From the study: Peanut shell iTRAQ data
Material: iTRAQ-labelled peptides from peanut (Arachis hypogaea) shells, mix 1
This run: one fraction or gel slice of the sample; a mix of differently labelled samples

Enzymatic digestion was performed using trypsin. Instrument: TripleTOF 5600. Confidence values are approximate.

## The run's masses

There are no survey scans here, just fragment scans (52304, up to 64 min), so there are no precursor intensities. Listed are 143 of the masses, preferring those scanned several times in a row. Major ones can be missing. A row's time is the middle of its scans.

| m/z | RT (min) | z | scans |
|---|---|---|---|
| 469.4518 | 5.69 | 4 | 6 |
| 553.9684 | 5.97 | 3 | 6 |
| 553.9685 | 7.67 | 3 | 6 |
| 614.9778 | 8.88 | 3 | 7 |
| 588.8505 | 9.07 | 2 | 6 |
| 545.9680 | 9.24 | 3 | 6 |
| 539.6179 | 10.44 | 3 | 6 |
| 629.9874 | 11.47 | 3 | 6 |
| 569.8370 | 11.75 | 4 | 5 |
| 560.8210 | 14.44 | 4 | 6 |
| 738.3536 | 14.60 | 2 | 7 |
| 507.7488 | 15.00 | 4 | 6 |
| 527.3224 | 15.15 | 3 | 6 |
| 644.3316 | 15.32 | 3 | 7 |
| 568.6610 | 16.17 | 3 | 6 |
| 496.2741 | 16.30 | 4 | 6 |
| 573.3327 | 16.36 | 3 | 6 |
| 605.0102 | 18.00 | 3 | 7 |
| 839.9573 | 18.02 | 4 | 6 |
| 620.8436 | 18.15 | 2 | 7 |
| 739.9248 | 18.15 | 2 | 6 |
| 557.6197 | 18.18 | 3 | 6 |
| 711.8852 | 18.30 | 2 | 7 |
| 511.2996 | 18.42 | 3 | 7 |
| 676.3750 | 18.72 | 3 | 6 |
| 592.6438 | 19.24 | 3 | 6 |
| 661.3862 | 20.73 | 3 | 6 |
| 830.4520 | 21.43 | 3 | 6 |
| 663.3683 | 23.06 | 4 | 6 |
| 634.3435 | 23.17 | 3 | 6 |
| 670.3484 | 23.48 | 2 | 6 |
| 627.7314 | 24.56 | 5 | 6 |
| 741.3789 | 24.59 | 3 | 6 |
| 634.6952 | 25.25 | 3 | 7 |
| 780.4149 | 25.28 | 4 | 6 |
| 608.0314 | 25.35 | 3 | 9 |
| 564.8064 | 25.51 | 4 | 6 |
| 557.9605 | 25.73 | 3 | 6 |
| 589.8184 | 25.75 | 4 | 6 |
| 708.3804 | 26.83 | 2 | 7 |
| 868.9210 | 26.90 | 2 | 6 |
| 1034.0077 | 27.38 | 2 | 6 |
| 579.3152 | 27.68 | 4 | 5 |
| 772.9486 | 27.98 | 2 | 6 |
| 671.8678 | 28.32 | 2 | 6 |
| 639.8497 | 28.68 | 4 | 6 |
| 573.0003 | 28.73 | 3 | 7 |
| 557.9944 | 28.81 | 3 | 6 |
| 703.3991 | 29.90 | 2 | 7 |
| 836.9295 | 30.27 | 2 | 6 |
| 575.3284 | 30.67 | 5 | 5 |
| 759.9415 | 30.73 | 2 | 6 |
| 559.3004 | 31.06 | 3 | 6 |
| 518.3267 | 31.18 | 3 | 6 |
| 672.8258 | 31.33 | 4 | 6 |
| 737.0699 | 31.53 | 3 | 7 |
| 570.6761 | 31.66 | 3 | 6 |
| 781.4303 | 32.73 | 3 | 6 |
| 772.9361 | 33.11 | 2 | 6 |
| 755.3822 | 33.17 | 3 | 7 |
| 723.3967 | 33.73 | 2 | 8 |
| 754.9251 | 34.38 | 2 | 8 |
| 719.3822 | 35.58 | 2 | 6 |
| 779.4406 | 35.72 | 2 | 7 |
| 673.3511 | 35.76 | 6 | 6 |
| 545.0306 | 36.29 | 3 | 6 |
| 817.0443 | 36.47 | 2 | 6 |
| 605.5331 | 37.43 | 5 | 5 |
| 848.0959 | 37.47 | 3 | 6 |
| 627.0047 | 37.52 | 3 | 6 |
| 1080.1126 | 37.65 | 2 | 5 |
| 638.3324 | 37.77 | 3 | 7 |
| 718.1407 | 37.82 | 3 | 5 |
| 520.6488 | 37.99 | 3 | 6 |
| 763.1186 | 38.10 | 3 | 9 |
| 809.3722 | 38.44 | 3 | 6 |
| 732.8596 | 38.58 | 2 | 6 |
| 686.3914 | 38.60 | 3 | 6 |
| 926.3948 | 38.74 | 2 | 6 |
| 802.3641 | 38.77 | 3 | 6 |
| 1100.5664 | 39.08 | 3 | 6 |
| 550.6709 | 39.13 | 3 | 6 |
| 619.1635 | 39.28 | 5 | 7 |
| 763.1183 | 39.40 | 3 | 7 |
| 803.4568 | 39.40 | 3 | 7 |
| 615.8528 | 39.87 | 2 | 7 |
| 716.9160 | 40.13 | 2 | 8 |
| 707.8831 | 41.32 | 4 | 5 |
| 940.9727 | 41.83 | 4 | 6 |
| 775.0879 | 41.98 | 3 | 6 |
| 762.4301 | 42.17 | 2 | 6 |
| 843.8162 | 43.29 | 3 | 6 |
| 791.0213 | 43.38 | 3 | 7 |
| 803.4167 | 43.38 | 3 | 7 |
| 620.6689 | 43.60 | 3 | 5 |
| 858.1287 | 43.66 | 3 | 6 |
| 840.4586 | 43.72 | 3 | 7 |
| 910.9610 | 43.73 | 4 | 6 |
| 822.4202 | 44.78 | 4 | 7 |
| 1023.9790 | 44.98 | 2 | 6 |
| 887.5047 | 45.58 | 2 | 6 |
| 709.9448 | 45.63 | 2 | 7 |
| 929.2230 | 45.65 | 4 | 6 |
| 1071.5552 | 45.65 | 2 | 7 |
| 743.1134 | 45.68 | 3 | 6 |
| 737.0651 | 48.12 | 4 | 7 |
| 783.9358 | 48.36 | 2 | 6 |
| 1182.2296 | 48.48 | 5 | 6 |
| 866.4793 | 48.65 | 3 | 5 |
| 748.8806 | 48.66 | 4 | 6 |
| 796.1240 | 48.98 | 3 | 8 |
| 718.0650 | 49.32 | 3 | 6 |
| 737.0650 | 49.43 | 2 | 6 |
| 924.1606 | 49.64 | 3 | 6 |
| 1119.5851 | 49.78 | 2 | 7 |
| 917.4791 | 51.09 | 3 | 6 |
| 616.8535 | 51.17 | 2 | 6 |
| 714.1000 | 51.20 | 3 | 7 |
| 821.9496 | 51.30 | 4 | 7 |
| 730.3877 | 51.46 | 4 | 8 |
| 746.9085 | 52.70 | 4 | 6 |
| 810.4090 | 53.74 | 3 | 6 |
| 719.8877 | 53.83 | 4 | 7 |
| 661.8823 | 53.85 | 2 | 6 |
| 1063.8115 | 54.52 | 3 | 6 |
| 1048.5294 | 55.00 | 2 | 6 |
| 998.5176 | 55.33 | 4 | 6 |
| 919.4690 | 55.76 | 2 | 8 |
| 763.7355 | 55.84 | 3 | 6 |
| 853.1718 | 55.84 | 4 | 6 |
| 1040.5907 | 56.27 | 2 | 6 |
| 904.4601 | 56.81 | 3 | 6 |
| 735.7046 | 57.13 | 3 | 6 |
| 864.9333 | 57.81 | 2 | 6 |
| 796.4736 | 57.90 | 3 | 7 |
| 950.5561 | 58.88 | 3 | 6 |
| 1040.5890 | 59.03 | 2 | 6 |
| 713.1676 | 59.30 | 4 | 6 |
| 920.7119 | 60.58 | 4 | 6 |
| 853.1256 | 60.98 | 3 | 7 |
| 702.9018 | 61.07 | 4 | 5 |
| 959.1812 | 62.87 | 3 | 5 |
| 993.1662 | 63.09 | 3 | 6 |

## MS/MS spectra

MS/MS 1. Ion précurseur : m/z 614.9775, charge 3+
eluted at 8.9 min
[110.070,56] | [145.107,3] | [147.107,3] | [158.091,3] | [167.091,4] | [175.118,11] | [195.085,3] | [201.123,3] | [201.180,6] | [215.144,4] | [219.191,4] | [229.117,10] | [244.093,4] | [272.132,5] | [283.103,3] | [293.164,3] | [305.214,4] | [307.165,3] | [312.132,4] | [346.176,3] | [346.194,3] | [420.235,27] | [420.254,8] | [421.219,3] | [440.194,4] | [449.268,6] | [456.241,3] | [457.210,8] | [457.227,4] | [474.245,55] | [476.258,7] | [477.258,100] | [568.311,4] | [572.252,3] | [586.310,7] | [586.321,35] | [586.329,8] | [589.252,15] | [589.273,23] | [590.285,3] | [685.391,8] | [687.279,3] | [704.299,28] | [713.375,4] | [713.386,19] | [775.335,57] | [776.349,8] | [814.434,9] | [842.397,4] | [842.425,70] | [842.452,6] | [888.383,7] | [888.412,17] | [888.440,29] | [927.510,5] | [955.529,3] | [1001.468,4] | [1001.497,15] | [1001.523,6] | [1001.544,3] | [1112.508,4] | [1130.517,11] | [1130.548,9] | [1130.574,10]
Putative peptide: [iTRAQ8plex]-N[Deamidated]GHVEIIAN[Deamidated]DQGNR
How sure: confident, 99%
Other possibilities: none
From: Luminal-binding protein (Ahy_B03g064609, A0A444ZZY1)
Fragment matches: 477.258 is b2, 842.425 is b5, 775.335 is y7, 110.070 is immonium H, 474.245 is y4, 586.321 is a3, 704.299 is y6, 420.235 is b1, 589.273 is y5, 713.386 is b4, 888.412 is y8, 1001.497 is y9, 175.118 is y1, 229.117 is int VE, 1130.548 is y10, 814.434 is a5, 457.210 is y4-NH3, 685.391 is a4, 449.268 is a2, 272.132 is y2-NH3, 244.093 is int DQ, 305.214 is intact tag, 572.252 is y5-NH3, 158.091 is y1-NH3, 201.123 is int VE-CO, 955.529 is b6, 687.279 is y6-NH3

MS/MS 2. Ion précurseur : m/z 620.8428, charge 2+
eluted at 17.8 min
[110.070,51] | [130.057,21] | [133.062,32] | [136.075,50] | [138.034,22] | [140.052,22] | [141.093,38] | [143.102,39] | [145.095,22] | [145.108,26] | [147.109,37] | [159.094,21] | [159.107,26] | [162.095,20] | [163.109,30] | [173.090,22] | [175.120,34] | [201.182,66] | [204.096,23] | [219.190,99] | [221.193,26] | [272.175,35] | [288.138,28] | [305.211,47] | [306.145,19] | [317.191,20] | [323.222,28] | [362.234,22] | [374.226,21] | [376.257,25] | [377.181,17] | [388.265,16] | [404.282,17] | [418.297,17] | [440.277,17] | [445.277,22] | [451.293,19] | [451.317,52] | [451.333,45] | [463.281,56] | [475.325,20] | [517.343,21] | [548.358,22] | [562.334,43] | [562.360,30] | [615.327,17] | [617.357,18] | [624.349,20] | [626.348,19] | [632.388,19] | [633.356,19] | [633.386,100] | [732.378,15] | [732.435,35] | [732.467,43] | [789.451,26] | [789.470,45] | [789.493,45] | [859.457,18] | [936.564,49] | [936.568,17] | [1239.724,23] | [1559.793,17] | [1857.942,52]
Putative peptide: [iTRAQ8plex]-GTVAVGFTAN
How sure: confident, 99%
Other possibilities: none
From: monodehydroascorbate reductase (NADH) (Ahy_A02g005596, A0A445E7N6)
Fragment matches: 633.386 is b4, 463.281 is b2, 936.564 is b7, 305.211 is intact tag, 789.470 is b6, 732.467 is b5, 133.062 is y1, 562.360 is b3, 204.096 is y2, 362.234 is b1, 445.277 is b2-H2O, 306.145 is int GFT, 377.181 is int GFTA

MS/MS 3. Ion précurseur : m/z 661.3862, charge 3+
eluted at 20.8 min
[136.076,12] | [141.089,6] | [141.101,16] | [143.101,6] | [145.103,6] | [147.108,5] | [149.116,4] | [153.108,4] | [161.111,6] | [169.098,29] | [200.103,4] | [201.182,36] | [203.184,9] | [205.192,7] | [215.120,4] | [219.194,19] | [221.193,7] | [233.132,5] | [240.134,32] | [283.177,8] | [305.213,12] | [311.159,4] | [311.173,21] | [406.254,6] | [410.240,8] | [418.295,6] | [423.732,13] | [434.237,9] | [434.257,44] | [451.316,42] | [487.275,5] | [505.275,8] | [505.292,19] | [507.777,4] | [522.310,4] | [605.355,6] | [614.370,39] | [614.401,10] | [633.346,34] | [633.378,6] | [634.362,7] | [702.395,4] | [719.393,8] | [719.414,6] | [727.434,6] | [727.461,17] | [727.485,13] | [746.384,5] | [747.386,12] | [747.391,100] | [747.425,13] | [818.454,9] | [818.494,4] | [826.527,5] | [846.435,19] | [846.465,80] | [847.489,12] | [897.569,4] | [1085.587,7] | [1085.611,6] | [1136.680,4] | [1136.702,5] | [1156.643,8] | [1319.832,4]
Putative peptide: [iTRAQ8plex]-EAQNVPAAAVLYK[iTRAQ8plex]
How sure: confident, 99%
Other possibilities: none
From: Malonyl-CoA:ACP transacylase (MAT) domain-containing protein (Ahy_A01g004327, A0A445EVS9)
Fragment matches: 747.391 is b4, 846.465 is b5, 434.257 is b1, 451.316 is y1, 614.370 is y2, 633.346 is b3, 240.134 is int PAA, 169.098 is int PA, 311.173 is int NVP, 505.292 is b2, 727.461 is y3, 141.101 is int PA-CO, 136.076 is immonium Y, 305.213 is intact tag, 410.240 is int PAAAV, 1156.643 is b9, 719.393 is a4, 1085.587 is b8, 605.355 is a3, 406.254 is a1, 826.527 is y4, 1136.702 is y8, 487.275 is b2-H2O, 897.569 is y5, 200.103 is int AQ

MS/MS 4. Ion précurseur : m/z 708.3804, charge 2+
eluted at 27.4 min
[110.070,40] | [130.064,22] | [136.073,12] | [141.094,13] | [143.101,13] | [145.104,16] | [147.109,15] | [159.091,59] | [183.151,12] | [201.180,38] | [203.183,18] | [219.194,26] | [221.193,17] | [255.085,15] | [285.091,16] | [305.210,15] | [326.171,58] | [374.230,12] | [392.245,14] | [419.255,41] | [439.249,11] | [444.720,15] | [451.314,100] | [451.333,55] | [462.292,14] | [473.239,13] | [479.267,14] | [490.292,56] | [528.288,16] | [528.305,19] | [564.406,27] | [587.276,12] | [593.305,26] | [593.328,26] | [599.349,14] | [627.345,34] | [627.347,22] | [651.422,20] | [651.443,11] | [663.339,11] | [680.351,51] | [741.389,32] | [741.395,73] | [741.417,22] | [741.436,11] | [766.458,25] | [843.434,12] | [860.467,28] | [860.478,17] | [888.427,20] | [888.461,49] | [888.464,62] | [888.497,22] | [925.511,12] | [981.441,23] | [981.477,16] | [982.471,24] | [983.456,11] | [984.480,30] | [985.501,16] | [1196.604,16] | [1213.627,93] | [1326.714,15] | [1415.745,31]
Putative peptide: [iTRAQ8plex]-NAHNFPLDLA
How sure: confident, 99%
Other possibilities: none
From: Photosystem II protein D1 (psbA, A0A191UJ53)
Fragment matches: 1213.627 is b8, 741.395 is b4, 888.464 is b5, 326.171 is int PLD, 490.292 is b2, 419.255 is b1, 110.070 is immonium H, 860.467 is a5, 627.347 is b3, 528.305 is y5, 1196.604 is b8-NH3, 305.210 is intact tag, 1326.714 is b9, 462.292 is a2, 473.239 is int FPLD

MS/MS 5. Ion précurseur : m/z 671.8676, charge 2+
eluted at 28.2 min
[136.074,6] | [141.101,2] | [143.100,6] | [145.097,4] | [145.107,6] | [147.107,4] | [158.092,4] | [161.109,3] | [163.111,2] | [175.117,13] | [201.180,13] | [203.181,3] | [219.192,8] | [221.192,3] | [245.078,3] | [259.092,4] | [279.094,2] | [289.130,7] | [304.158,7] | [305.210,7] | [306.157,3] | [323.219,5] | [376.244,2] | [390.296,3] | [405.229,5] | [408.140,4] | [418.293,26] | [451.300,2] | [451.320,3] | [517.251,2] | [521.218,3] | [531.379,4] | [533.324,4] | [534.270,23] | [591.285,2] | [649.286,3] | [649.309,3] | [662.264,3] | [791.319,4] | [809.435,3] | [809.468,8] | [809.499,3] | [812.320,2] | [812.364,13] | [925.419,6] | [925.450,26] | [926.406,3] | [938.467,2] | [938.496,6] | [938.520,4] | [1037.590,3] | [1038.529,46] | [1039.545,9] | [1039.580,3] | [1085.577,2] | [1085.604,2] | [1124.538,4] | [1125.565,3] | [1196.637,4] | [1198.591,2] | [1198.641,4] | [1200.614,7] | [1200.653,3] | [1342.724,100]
Putative peptide: [iTRAQ8plex]-ILYDEVMR
How sure: confident, 99%
Other possibilities: none
From: transketolase (Ahy_B09g099515, A0A444XUY6)
Fragment matches: 1342.724 is precursor, 925.450 is y7, 418.293 is b1, 534.270 is y4, 175.117 is y1, 812.364 is y6, 809.468 is b4, 305.210 is intact tag, 289.130 is y2-NH3, 136.074 is immonium Y, 405.229 is y3, 408.140 is int YDE, 158.092 is y1-NH3, 531.379 is b2, 938.520 is b5, 390.296 is a1, 1037.590 is b6, 306.157 is y2, 649.286 is y5, 517.251 is y4-NH3

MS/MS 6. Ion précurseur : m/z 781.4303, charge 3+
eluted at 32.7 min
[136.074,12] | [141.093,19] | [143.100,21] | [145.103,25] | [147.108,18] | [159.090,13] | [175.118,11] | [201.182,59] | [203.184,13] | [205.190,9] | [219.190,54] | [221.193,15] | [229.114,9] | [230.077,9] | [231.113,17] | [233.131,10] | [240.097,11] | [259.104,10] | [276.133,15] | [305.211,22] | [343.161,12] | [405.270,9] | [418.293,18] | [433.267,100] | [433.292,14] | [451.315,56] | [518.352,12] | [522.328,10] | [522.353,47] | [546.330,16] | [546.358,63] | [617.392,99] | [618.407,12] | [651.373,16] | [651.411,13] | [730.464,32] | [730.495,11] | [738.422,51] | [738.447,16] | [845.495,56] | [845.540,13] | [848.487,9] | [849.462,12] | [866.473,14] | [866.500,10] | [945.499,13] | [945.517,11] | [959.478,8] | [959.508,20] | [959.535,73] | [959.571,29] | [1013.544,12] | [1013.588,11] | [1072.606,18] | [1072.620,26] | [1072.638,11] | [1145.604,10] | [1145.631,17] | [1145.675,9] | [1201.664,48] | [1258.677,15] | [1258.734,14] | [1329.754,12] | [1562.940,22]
Putative peptide: [iTRAQ8plex]-QLALDNLEQFQSEAK[iTRAQ8plex]
How sure: confident, 99%
Other possibilities: none
From: Ribonuclease (Ahy_B08g089080, A0A444XWM2)
Fragment matches: 433.267 is b1, 617.392 is b3, 959.535 is b6, 546.358 is b2, 845.495 is b5, 451.315 is y1, 738.422 is y4, 1201.664 is b8, 522.353 is y2, 730.464 is b4, 305.211 is intact tag, 276.133 is int QF, 849.462 is y5-NH3, 518.352 is a2, 1013.544 is y6, 1329.754 is b9, 343.161 is int LDN, 1072.638 is b7, 866.500 is y5, 405.270 is a1, 230.077 is int DN, 229.114 is int LD, 848.487 is y5-H2O

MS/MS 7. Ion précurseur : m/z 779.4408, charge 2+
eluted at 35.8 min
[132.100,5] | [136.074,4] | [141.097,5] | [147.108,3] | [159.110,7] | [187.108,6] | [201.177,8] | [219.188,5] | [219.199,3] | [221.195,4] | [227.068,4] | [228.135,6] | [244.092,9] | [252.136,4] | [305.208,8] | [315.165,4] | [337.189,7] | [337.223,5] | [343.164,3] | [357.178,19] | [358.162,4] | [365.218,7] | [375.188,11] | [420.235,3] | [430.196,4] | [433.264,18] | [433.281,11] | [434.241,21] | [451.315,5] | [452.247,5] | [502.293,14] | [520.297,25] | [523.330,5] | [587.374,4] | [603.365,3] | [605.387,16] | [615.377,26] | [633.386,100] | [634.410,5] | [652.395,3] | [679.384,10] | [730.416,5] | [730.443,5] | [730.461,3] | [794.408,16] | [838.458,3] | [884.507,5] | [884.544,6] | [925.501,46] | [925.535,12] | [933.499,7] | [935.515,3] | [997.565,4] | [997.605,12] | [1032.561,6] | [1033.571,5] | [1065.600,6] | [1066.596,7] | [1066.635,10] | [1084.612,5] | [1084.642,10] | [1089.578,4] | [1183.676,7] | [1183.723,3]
Putative peptide: [iTRAQ8plex]-QSLPPGLSVQDL
How sure: confident, 99%
Other possibilities: none
From: 60S ribosomal protein L38 (Ahy_A04g017661, A0A445DBQ8)
Fragment matches: 633.386 is b3, 925.501 is y9, 615.377 is b3-H2O, 520.297 is b2, 357.178 is y3-H2O, 433.264 is b1, 605.387 is a3, 502.293 is b2-H2O, 997.605 is b7, 375.188 is y3, 1066.635 is b8-H2O, 1084.642 is b8, 244.092 is int QD, 365.218 is int LPPG, 1183.676 is b9, 228.135 is int VQ, 187.108 is int SV, 452.247 is int PPGLS, 884.507 is b6, 132.100 is y1, 730.443 is b4, 252.136 is int PPG, 430.196 is int SVQD, 358.162 is y3-NH3, 315.165 is int SVQ, 343.164 is int VQD

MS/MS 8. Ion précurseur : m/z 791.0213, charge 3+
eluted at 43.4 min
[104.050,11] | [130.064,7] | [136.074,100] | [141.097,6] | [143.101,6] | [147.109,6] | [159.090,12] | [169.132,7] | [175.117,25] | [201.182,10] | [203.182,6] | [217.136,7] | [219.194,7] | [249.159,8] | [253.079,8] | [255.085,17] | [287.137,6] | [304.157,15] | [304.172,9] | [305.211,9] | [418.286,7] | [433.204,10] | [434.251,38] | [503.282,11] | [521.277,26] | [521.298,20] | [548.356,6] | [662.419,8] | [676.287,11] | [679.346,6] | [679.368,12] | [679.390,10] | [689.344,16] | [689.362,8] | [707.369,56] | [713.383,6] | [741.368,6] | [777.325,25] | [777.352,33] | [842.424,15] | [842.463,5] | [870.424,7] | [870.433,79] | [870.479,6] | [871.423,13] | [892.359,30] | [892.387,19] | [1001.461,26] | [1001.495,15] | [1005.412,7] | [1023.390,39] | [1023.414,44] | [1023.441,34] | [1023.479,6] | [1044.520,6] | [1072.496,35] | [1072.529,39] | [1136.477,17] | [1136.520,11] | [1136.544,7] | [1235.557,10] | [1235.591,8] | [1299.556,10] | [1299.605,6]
Putative peptide: [iTRAQ8plex]-ESWYMAYIMDTNEEER
How sure: confident, 99%
Other possibilities: none
From: Tr-type G domain-containing protein (Ahy_B05g075259, A0A444Z0T7)
Fragment matches: 136.074 is immonium Y, 870.433 is b4, 707.369 is b3, 1023.414 is y8, 434.251 is b1, 1072.496 is b6, 892.359 is y7, 1001.461 is b5, 521.277 is b2, 175.117 is y1, 777.325 is y6, 1136.477 is y9, 304.157 is y2, 842.424 is a4, 159.090 is immonium W, 679.368 is a3, 503.282 is b2-H2O, 104.050 is immonium M, 676.287 is y5, 1235.557 is b7, 433.204 is y3, 1299.556 is y10, 305.211 is intact tag, 689.362 is b3-H2O, 1005.412 is y8-H2O, 287.137 is y2-NH3

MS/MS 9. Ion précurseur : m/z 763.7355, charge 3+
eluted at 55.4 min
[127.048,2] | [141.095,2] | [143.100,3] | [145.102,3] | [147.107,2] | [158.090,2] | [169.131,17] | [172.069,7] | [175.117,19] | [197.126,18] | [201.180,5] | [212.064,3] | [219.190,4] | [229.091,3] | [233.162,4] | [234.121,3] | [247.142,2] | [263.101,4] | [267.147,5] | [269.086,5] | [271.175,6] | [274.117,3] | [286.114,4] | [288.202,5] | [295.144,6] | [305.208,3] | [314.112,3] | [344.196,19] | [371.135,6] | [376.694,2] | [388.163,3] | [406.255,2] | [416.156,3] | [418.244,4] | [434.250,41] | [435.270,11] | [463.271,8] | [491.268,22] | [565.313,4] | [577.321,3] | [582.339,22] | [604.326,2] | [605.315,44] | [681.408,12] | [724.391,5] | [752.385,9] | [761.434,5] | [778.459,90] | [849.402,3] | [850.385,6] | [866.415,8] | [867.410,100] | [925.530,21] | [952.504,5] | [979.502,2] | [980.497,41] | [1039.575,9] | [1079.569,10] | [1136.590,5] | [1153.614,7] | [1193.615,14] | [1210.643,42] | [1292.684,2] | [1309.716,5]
Putative peptide: [iTRAQ8plex]-EGNFDLVGNNFPVFFIR
How sure: confident, 99%
Other possibilities: none
From: Catalase (Ahy_A08g037744, A0A445BRP0)
Fragment matches: 867.410 is b5, 778.459 is y6, 605.315 is b3, 1210.643 is y10, 434.250 is b1, 980.497 is b6, 582.339 is y4, 491.268 is b2, 925.530 is y7, 344.196 is int FPV, 175.117 is y1, 197.126 is int PV, 1193.615 is y10-NH3, 681.408 is y5, 435.270 is y3, 1079.569 is b7, 752.385 is b4, 1039.575 is y8, 463.271 is y7++, 1153.614 is y9, 172.069 is int GN, 271.175 is y2-NH3, 295.144 is int FF, 850.385 is b5-NH3, 761.434 is y6-NH3, 952.504 is a6, 1309.716 is y11, 1136.590 is b8, 724.391 is a4, 267.147 is int FF-CO, 288.202 is y2, 263.101 is int FD, 418.244 is y3-NH3, 286.114 is int GNN, 565.313 is y4-NH3, 849.402 is b5-H2O, 229.091 is int NN, 577.321 is y9++, 158.090 is y1-NH3, 1292.684 is y11-NH3, 247.142 is int VF, 406.255 is a1

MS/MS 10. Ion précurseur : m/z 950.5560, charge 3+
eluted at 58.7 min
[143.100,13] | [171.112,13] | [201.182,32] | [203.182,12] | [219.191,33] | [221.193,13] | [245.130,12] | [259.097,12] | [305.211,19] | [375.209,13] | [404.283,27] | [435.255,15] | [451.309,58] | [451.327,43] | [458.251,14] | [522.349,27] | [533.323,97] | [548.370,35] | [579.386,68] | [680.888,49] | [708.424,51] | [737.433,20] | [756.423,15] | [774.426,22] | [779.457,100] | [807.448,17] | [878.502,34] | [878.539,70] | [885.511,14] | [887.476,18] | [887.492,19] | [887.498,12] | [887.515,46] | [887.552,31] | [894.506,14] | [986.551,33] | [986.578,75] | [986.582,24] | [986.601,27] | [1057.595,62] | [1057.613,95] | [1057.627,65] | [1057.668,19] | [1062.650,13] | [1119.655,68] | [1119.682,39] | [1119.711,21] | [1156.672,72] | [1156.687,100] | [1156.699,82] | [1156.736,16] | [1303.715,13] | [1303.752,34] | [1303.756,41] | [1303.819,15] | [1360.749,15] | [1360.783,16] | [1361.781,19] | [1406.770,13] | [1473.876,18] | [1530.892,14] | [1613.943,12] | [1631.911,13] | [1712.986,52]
Putative peptide: [iTRAQ8plex]-VEPGSIVAVFGLGTVGLAVAEGAK[iTRAQ8plex]
How sure: confident, 99%
Other possibilities: none
From: S-(hydroxymethyl)glutathione dehydrogenase (Ahy_A06g027814, A0A445CPZ0)
Fragment matches: 779.457 is y5, 1156.687 is b9, 533.323 is b2, 1057.613 is b8, 878.539 is y6, 579.386 is y3, 1119.655 is y9, 451.309 is y1, 1712.986 is b15-H2O, 708.424 is y4, 887.515 is b6, 1303.756 is b10, 522.349 is y2, 404.283 is b1, 986.582 is b7, 774.426 is b5, 1361.781 is b11 isotope, 305.211 is intact tag, 1473.876 is b12, 1360.783 is b11, 756.423 is b5-H2O, 1530.892 is b13, 1062.650 is y8, 1631.911 is b14, 171.112 is int VA, 1613.943 is b14-H2O

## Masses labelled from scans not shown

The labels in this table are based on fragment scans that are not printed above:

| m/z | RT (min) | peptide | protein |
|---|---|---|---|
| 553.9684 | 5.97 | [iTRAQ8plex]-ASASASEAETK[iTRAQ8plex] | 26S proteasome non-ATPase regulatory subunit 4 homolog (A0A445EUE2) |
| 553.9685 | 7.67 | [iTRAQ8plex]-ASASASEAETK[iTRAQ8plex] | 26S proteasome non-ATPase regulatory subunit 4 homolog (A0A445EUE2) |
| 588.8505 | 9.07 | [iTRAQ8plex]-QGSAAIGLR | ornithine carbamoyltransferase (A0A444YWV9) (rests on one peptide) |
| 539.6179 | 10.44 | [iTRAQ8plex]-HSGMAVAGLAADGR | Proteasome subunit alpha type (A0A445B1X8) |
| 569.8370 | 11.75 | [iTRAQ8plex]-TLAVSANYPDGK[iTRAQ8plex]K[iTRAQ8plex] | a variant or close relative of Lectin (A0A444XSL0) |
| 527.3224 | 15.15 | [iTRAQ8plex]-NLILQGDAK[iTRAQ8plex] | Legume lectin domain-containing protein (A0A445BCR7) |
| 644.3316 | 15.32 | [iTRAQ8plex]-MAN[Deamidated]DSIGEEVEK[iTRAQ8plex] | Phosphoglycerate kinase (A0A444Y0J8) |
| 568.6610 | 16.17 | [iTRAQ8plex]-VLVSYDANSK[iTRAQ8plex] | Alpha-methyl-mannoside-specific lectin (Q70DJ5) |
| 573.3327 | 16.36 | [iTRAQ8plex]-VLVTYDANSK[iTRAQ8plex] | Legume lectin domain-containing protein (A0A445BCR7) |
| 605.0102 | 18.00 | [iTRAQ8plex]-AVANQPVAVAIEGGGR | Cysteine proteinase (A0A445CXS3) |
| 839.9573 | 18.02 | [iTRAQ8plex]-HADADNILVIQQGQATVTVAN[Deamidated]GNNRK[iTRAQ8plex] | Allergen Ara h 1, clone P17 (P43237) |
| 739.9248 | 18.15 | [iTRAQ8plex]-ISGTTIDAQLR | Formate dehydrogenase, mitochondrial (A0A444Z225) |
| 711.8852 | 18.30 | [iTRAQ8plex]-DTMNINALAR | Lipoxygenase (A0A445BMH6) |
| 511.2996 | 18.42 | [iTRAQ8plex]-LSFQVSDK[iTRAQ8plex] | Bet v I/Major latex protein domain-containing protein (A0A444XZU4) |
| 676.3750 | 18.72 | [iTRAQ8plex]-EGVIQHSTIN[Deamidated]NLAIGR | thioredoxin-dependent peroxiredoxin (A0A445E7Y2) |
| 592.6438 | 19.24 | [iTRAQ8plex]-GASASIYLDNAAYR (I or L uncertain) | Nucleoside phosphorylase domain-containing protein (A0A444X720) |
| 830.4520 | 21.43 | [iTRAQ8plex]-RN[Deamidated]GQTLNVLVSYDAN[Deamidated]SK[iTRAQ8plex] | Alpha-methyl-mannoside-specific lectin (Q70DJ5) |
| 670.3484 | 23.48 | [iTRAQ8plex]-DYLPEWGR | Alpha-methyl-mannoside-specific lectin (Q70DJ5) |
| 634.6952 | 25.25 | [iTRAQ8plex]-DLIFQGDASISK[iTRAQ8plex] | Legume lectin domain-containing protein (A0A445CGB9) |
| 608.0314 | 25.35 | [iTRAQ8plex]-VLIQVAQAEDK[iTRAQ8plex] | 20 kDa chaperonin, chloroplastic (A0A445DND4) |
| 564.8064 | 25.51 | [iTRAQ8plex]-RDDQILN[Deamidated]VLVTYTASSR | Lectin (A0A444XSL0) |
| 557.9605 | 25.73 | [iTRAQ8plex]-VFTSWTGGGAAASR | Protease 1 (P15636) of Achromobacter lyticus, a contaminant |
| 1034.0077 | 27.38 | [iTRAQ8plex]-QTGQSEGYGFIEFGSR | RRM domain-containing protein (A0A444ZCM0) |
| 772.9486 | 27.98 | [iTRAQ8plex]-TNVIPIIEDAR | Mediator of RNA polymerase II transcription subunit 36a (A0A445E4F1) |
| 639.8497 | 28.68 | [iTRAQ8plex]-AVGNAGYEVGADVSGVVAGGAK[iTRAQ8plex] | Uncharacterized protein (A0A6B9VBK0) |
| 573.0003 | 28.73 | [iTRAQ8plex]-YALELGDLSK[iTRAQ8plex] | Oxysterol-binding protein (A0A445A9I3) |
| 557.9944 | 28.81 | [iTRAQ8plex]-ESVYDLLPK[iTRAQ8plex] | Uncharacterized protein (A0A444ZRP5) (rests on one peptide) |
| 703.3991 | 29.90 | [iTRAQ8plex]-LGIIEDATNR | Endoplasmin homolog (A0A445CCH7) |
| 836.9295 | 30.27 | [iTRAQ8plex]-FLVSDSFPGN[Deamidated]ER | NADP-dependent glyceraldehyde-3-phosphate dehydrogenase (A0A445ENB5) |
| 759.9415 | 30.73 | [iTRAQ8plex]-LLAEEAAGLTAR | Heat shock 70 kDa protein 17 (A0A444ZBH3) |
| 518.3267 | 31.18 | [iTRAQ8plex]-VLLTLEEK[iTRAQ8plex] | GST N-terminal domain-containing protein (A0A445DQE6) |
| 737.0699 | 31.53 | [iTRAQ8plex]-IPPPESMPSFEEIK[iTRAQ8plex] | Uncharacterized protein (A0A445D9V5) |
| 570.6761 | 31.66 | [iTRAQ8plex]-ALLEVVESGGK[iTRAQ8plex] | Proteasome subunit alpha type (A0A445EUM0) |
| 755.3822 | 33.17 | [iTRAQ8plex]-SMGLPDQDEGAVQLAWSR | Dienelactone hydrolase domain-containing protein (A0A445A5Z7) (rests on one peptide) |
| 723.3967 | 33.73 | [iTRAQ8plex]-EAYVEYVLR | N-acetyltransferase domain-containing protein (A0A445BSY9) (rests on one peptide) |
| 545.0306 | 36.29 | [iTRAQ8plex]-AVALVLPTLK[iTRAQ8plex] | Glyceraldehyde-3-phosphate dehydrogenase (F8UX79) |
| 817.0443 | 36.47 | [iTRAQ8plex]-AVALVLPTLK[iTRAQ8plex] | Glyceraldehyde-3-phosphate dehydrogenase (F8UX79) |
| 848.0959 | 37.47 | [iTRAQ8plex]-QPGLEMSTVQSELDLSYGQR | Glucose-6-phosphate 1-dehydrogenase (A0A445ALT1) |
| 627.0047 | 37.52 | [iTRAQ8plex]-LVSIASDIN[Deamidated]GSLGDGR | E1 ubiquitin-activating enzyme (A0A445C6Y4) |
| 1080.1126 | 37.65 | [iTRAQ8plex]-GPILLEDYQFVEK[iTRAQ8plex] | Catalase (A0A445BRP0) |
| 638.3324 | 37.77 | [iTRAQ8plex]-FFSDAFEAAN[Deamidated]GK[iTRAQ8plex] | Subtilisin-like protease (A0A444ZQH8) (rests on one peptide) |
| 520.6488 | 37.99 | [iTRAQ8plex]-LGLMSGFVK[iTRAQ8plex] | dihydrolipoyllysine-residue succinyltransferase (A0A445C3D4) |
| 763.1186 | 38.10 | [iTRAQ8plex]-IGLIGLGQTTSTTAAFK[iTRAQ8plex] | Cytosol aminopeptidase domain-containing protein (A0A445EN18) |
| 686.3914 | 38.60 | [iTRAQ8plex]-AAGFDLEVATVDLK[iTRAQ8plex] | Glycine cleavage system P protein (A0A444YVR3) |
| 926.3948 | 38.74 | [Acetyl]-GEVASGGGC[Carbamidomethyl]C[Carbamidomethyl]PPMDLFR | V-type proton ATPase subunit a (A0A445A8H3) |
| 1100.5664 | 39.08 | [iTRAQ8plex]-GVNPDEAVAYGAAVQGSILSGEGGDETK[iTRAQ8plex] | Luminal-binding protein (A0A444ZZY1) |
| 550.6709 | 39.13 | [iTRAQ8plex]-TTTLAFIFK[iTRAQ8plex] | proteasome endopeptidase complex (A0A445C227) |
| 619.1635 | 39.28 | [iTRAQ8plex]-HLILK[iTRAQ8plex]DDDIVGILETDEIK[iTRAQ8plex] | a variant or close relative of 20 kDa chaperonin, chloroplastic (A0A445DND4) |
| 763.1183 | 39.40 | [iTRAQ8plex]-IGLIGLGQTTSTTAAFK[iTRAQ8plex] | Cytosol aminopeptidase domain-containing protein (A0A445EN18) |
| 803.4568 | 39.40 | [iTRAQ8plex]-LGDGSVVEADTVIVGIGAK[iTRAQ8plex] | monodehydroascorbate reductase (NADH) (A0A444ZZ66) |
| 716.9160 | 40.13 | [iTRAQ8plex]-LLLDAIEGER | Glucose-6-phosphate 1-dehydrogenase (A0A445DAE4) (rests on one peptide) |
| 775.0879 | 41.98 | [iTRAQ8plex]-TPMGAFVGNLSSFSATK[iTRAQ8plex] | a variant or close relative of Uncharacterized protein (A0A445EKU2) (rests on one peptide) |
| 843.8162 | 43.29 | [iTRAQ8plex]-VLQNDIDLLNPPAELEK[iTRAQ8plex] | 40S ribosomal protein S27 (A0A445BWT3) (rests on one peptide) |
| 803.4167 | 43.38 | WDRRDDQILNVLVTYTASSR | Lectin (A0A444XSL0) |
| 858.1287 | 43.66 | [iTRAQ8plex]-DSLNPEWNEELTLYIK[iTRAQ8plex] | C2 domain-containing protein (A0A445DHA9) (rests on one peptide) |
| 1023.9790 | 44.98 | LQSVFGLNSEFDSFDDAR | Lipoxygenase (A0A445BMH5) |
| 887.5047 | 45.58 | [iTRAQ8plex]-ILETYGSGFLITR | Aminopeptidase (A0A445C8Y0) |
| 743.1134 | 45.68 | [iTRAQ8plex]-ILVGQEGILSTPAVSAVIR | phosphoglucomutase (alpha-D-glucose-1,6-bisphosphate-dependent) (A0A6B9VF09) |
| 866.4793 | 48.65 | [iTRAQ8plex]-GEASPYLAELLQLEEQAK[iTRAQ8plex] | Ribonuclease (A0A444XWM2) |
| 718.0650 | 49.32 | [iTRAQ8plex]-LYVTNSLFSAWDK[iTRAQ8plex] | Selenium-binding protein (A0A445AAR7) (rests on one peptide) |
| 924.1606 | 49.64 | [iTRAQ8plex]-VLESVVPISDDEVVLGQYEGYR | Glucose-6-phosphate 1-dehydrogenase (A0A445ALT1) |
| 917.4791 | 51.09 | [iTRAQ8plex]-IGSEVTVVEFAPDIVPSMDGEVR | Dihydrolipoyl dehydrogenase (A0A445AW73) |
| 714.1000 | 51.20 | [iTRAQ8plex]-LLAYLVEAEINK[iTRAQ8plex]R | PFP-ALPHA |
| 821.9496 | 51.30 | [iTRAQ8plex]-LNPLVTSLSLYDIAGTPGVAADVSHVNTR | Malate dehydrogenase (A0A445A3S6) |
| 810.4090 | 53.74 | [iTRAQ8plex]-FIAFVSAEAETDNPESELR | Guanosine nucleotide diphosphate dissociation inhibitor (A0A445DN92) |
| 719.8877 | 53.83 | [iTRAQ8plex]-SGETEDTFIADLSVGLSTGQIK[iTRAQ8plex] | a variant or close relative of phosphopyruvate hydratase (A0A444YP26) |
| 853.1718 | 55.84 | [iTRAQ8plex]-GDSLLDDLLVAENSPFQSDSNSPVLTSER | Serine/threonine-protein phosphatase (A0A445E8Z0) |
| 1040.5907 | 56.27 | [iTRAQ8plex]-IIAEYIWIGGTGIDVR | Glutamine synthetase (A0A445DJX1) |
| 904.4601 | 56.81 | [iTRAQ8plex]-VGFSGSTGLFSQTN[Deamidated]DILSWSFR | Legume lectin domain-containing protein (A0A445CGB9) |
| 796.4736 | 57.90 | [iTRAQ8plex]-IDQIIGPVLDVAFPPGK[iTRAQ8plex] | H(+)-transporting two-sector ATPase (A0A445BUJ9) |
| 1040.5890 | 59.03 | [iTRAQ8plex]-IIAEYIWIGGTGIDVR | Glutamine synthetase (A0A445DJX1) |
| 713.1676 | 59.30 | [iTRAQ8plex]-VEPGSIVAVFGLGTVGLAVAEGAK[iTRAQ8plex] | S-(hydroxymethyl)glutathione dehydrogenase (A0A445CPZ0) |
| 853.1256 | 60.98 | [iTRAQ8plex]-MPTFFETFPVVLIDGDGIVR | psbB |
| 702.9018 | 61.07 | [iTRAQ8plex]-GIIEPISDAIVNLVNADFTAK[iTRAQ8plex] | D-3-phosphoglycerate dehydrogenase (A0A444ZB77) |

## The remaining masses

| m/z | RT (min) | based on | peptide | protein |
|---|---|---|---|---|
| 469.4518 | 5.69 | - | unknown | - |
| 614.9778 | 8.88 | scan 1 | [iTRAQ8plex]-N[Deamidated]GHVEIIAN[Deamidated]DQGNR | Luminal-binding protein (A0A444ZZY1) |
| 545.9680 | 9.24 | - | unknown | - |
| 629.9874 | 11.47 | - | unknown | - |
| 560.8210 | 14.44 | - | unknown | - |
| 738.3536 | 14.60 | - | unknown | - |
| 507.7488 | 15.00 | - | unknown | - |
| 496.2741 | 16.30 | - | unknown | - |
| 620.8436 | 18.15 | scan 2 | [iTRAQ8plex]-GTVAVGFTAN | monodehydroascorbate reductase (NADH) (A0A445E7N6) |
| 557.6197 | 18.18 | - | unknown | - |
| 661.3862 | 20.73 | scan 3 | [iTRAQ8plex]-EAQNVPAAAVLYK[iTRAQ8plex] | Malonyl-CoA:ACP transacylase (MAT) domain-containing protein (A0A445EVS9) |
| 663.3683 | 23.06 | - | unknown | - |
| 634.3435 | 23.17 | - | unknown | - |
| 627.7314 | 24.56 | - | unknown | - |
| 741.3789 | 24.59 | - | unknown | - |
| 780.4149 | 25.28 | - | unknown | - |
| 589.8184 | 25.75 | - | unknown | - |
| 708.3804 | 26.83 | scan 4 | [iTRAQ8plex]-NAHNFPLDLA | psbA |
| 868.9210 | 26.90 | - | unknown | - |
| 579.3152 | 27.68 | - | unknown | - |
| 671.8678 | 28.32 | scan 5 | [iTRAQ8plex]-ILYDEVMR | transketolase (A0A444XUY6) |
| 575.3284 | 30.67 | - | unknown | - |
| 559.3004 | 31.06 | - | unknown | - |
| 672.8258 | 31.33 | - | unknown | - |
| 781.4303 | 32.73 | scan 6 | [iTRAQ8plex]-QLALDNLEQFQSEAK[iTRAQ8plex] | Ribonuclease (A0A444XWM2) |
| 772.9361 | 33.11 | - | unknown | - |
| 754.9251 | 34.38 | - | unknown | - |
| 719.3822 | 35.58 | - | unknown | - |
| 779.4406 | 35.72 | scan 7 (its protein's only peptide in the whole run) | [iTRAQ8plex]-QSLPPGLSVQDL | 60S ribosomal protein L38 (A0A445DBQ8) (rests on one peptide) |
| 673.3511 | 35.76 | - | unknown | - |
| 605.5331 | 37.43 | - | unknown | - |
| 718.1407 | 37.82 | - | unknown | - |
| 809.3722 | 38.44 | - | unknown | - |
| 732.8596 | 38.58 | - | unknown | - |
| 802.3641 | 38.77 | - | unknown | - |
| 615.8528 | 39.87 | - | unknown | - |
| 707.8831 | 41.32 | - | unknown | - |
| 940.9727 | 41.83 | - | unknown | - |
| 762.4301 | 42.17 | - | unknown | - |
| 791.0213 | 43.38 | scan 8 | [iTRAQ8plex]-ESWYMAYIMDTNEEER | Tr-type G domain-containing protein (A0A444Z0T7) |
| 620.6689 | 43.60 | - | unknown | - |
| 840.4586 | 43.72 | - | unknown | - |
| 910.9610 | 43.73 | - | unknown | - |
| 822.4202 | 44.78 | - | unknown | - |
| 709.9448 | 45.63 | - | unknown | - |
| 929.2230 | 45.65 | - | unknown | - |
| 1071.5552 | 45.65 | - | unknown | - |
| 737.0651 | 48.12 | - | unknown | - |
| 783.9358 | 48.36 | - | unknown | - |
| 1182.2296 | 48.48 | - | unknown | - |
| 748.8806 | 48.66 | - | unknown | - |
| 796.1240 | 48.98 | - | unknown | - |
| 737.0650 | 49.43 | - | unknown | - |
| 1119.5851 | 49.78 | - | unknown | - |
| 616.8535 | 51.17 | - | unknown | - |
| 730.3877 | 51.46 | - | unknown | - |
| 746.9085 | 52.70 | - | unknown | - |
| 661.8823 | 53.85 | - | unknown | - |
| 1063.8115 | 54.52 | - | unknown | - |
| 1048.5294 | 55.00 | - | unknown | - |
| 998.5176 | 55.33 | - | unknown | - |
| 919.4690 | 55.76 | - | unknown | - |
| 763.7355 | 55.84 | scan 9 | [iTRAQ8plex]-EGNFDLVGNNFPVFFIR | Catalase (A0A445BRP0) |
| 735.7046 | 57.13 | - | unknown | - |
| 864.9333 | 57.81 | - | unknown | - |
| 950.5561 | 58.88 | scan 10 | [iTRAQ8plex]-VEPGSIVAVFGLGTVGLAVAEGAK[iTRAQ8plex] | S-(hydroxymethyl)glutathione dehydrogenase (A0A445CPZ0) |
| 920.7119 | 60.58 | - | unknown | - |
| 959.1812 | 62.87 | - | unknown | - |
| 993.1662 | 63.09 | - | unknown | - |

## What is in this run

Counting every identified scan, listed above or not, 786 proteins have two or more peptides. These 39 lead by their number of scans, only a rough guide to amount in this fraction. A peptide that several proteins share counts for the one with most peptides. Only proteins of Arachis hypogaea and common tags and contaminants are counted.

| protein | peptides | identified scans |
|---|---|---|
| Alpha-methyl-mannoside-specific lectin (Q70DJ5) | 20 | 553 |
| Legume lectin domain-containing protein (Ahy_A09g041438, A0A445BCR7) | 10 | 184 |
| Allergen Ara h 1, clone P17 (P43237) | 13 | 129 |
| Lectin (Ahy_B09g098987, A0A444XSL0) | 21 | 124 |
| Cupin type-1 domain-containing protein (Ahy_B06g081740, A0A444YLX0) | 27 | 115 |
| Lipoxygenase (Ahy_A09g045482, A0A445BMH6) | 18 | 100 |
| Tyrosinase copper-binding domain-containing protein (Ahy_A03g011634, A0A445DRA1) | 4 | 94 |
| Lipoxygenase (Ahy_A09g045487, A0A445BMH5) | 17 | 85 |
| Adenosylhomocysteinase (Ahy_B03g061767, A0A444ZRU7) | 4 | 85 |
| phosphopyruvate hydratase (Ahy_B06g082926, A0A444YP26) | 7 | 83 |
| Catalase (Ahy_A08g037744, A0A445BRP0) | 12 | 76 |
| Fructose-bisphosphate aldolase (Ahy_A07g032979, T2B9M0) | 7 | 76 |
| Legume lectin domain-containing protein (Ahy_A07g036498, A0A445CGD5) | 4 | 75 |
| Photosystem II CP47 reaction center protein (psbB, A0A191UJ98) | 7 | 70 |
| Luminal-binding protein (Ahy_B03g064609, A0A444ZZY1) | 6 | 66 |
| Dihydrolipoyl dehydrogenase (Ahy_B01g055422, A0A445AW73) | 3 | 63 |
| 33 kDa subunit of oxygen evolving system of photosystem II (Ahy_A07g031238, A0A445C3D7) | 6 | 60 |
| Uncharacterized protein (DS421_19g665770, A0A6B9VBK0) | 7 | 59 |
| Glutamine synthetase (Ahy_A05g022752, A0A445D1F4) | 6 | 55 |
| Actin (Ahy_A05g023586, A0A445D3V7) | 9 | 54 |
| Tr-type G domain-containing protein (Ahy_A07g035773, A0A445CEE0) | 12 | 52 |
| ATP synthase subunit beta (Ahy_A09g042123, A0A444XW77) | 11 | 50 |
| 20 kDa chaperonin, chloroplastic (Ahy_A03g010753, A0A445DND4) | 9 | 50 |
| Legume lectin domain-containing protein (Ahy_A07g036504, A0A445CGB9) | 6 | 47 |
| Malate dehydrogenase (Ahy_B03g066347, A0A445A3S6) | 10 | 46 |
| PPC domain-containing protein (Ahy_B04g073551, A0A444ZQT9) | 5 | 46 |
| S-(hydroxymethyl)glutathione dehydrogenase (Ahy_A06g027814, A0A445CPZ0) | 6 | 44 |
| Cytosol aminopeptidase domain-containing protein (Ahy_A01g001368, A0A445EN18) | 7 | 43 |
| monodehydroascorbate reductase (NADH) (Ahy_B03g064228, A0A444ZZ66) | 5 | 42 |
| E1 ubiquitin-activating enzyme (Ahy_A07g032472, A0A445C6Y4) | 11 | 41 |
| Heat shock cognate 70 kDa protein (Ahy_A04g017187, A0A445DA98) | 10 | 40 |
| Tubulin alpha chain (Ahy_A07g033303, A0A445BU13) | 4 | 40 |
| Tubulin beta chain (Ahy_B02g060954, A0A445AJN6) | 10 | 33 |
| Triosephosphate isomerase (Ahy_A06g028368, A0A445CR15) | 4 | 33 |
| V-type proton ATPase catalytic subunit A (Ahy_A04g021649, A0A445DLJ6) | 8 | 32 |
| RuBisCO large subunit-binding protein subunit beta (Ahy_A07g036958, A0A445CHG7) | 7 | 32 |
| monodehydroascorbate reductase (NADH) (Ahy_A02g005596, A0A445E7N6) | 4 | 32 |
| Glyceraldehyde-3-phosphate dehydrogenase (Ahy_B08g088981, A0A444XWG6) | 10 | 31 |
| Glutamine synthetase (Ahy_A04g021317, A0A445DJX1) | 2 | 31 |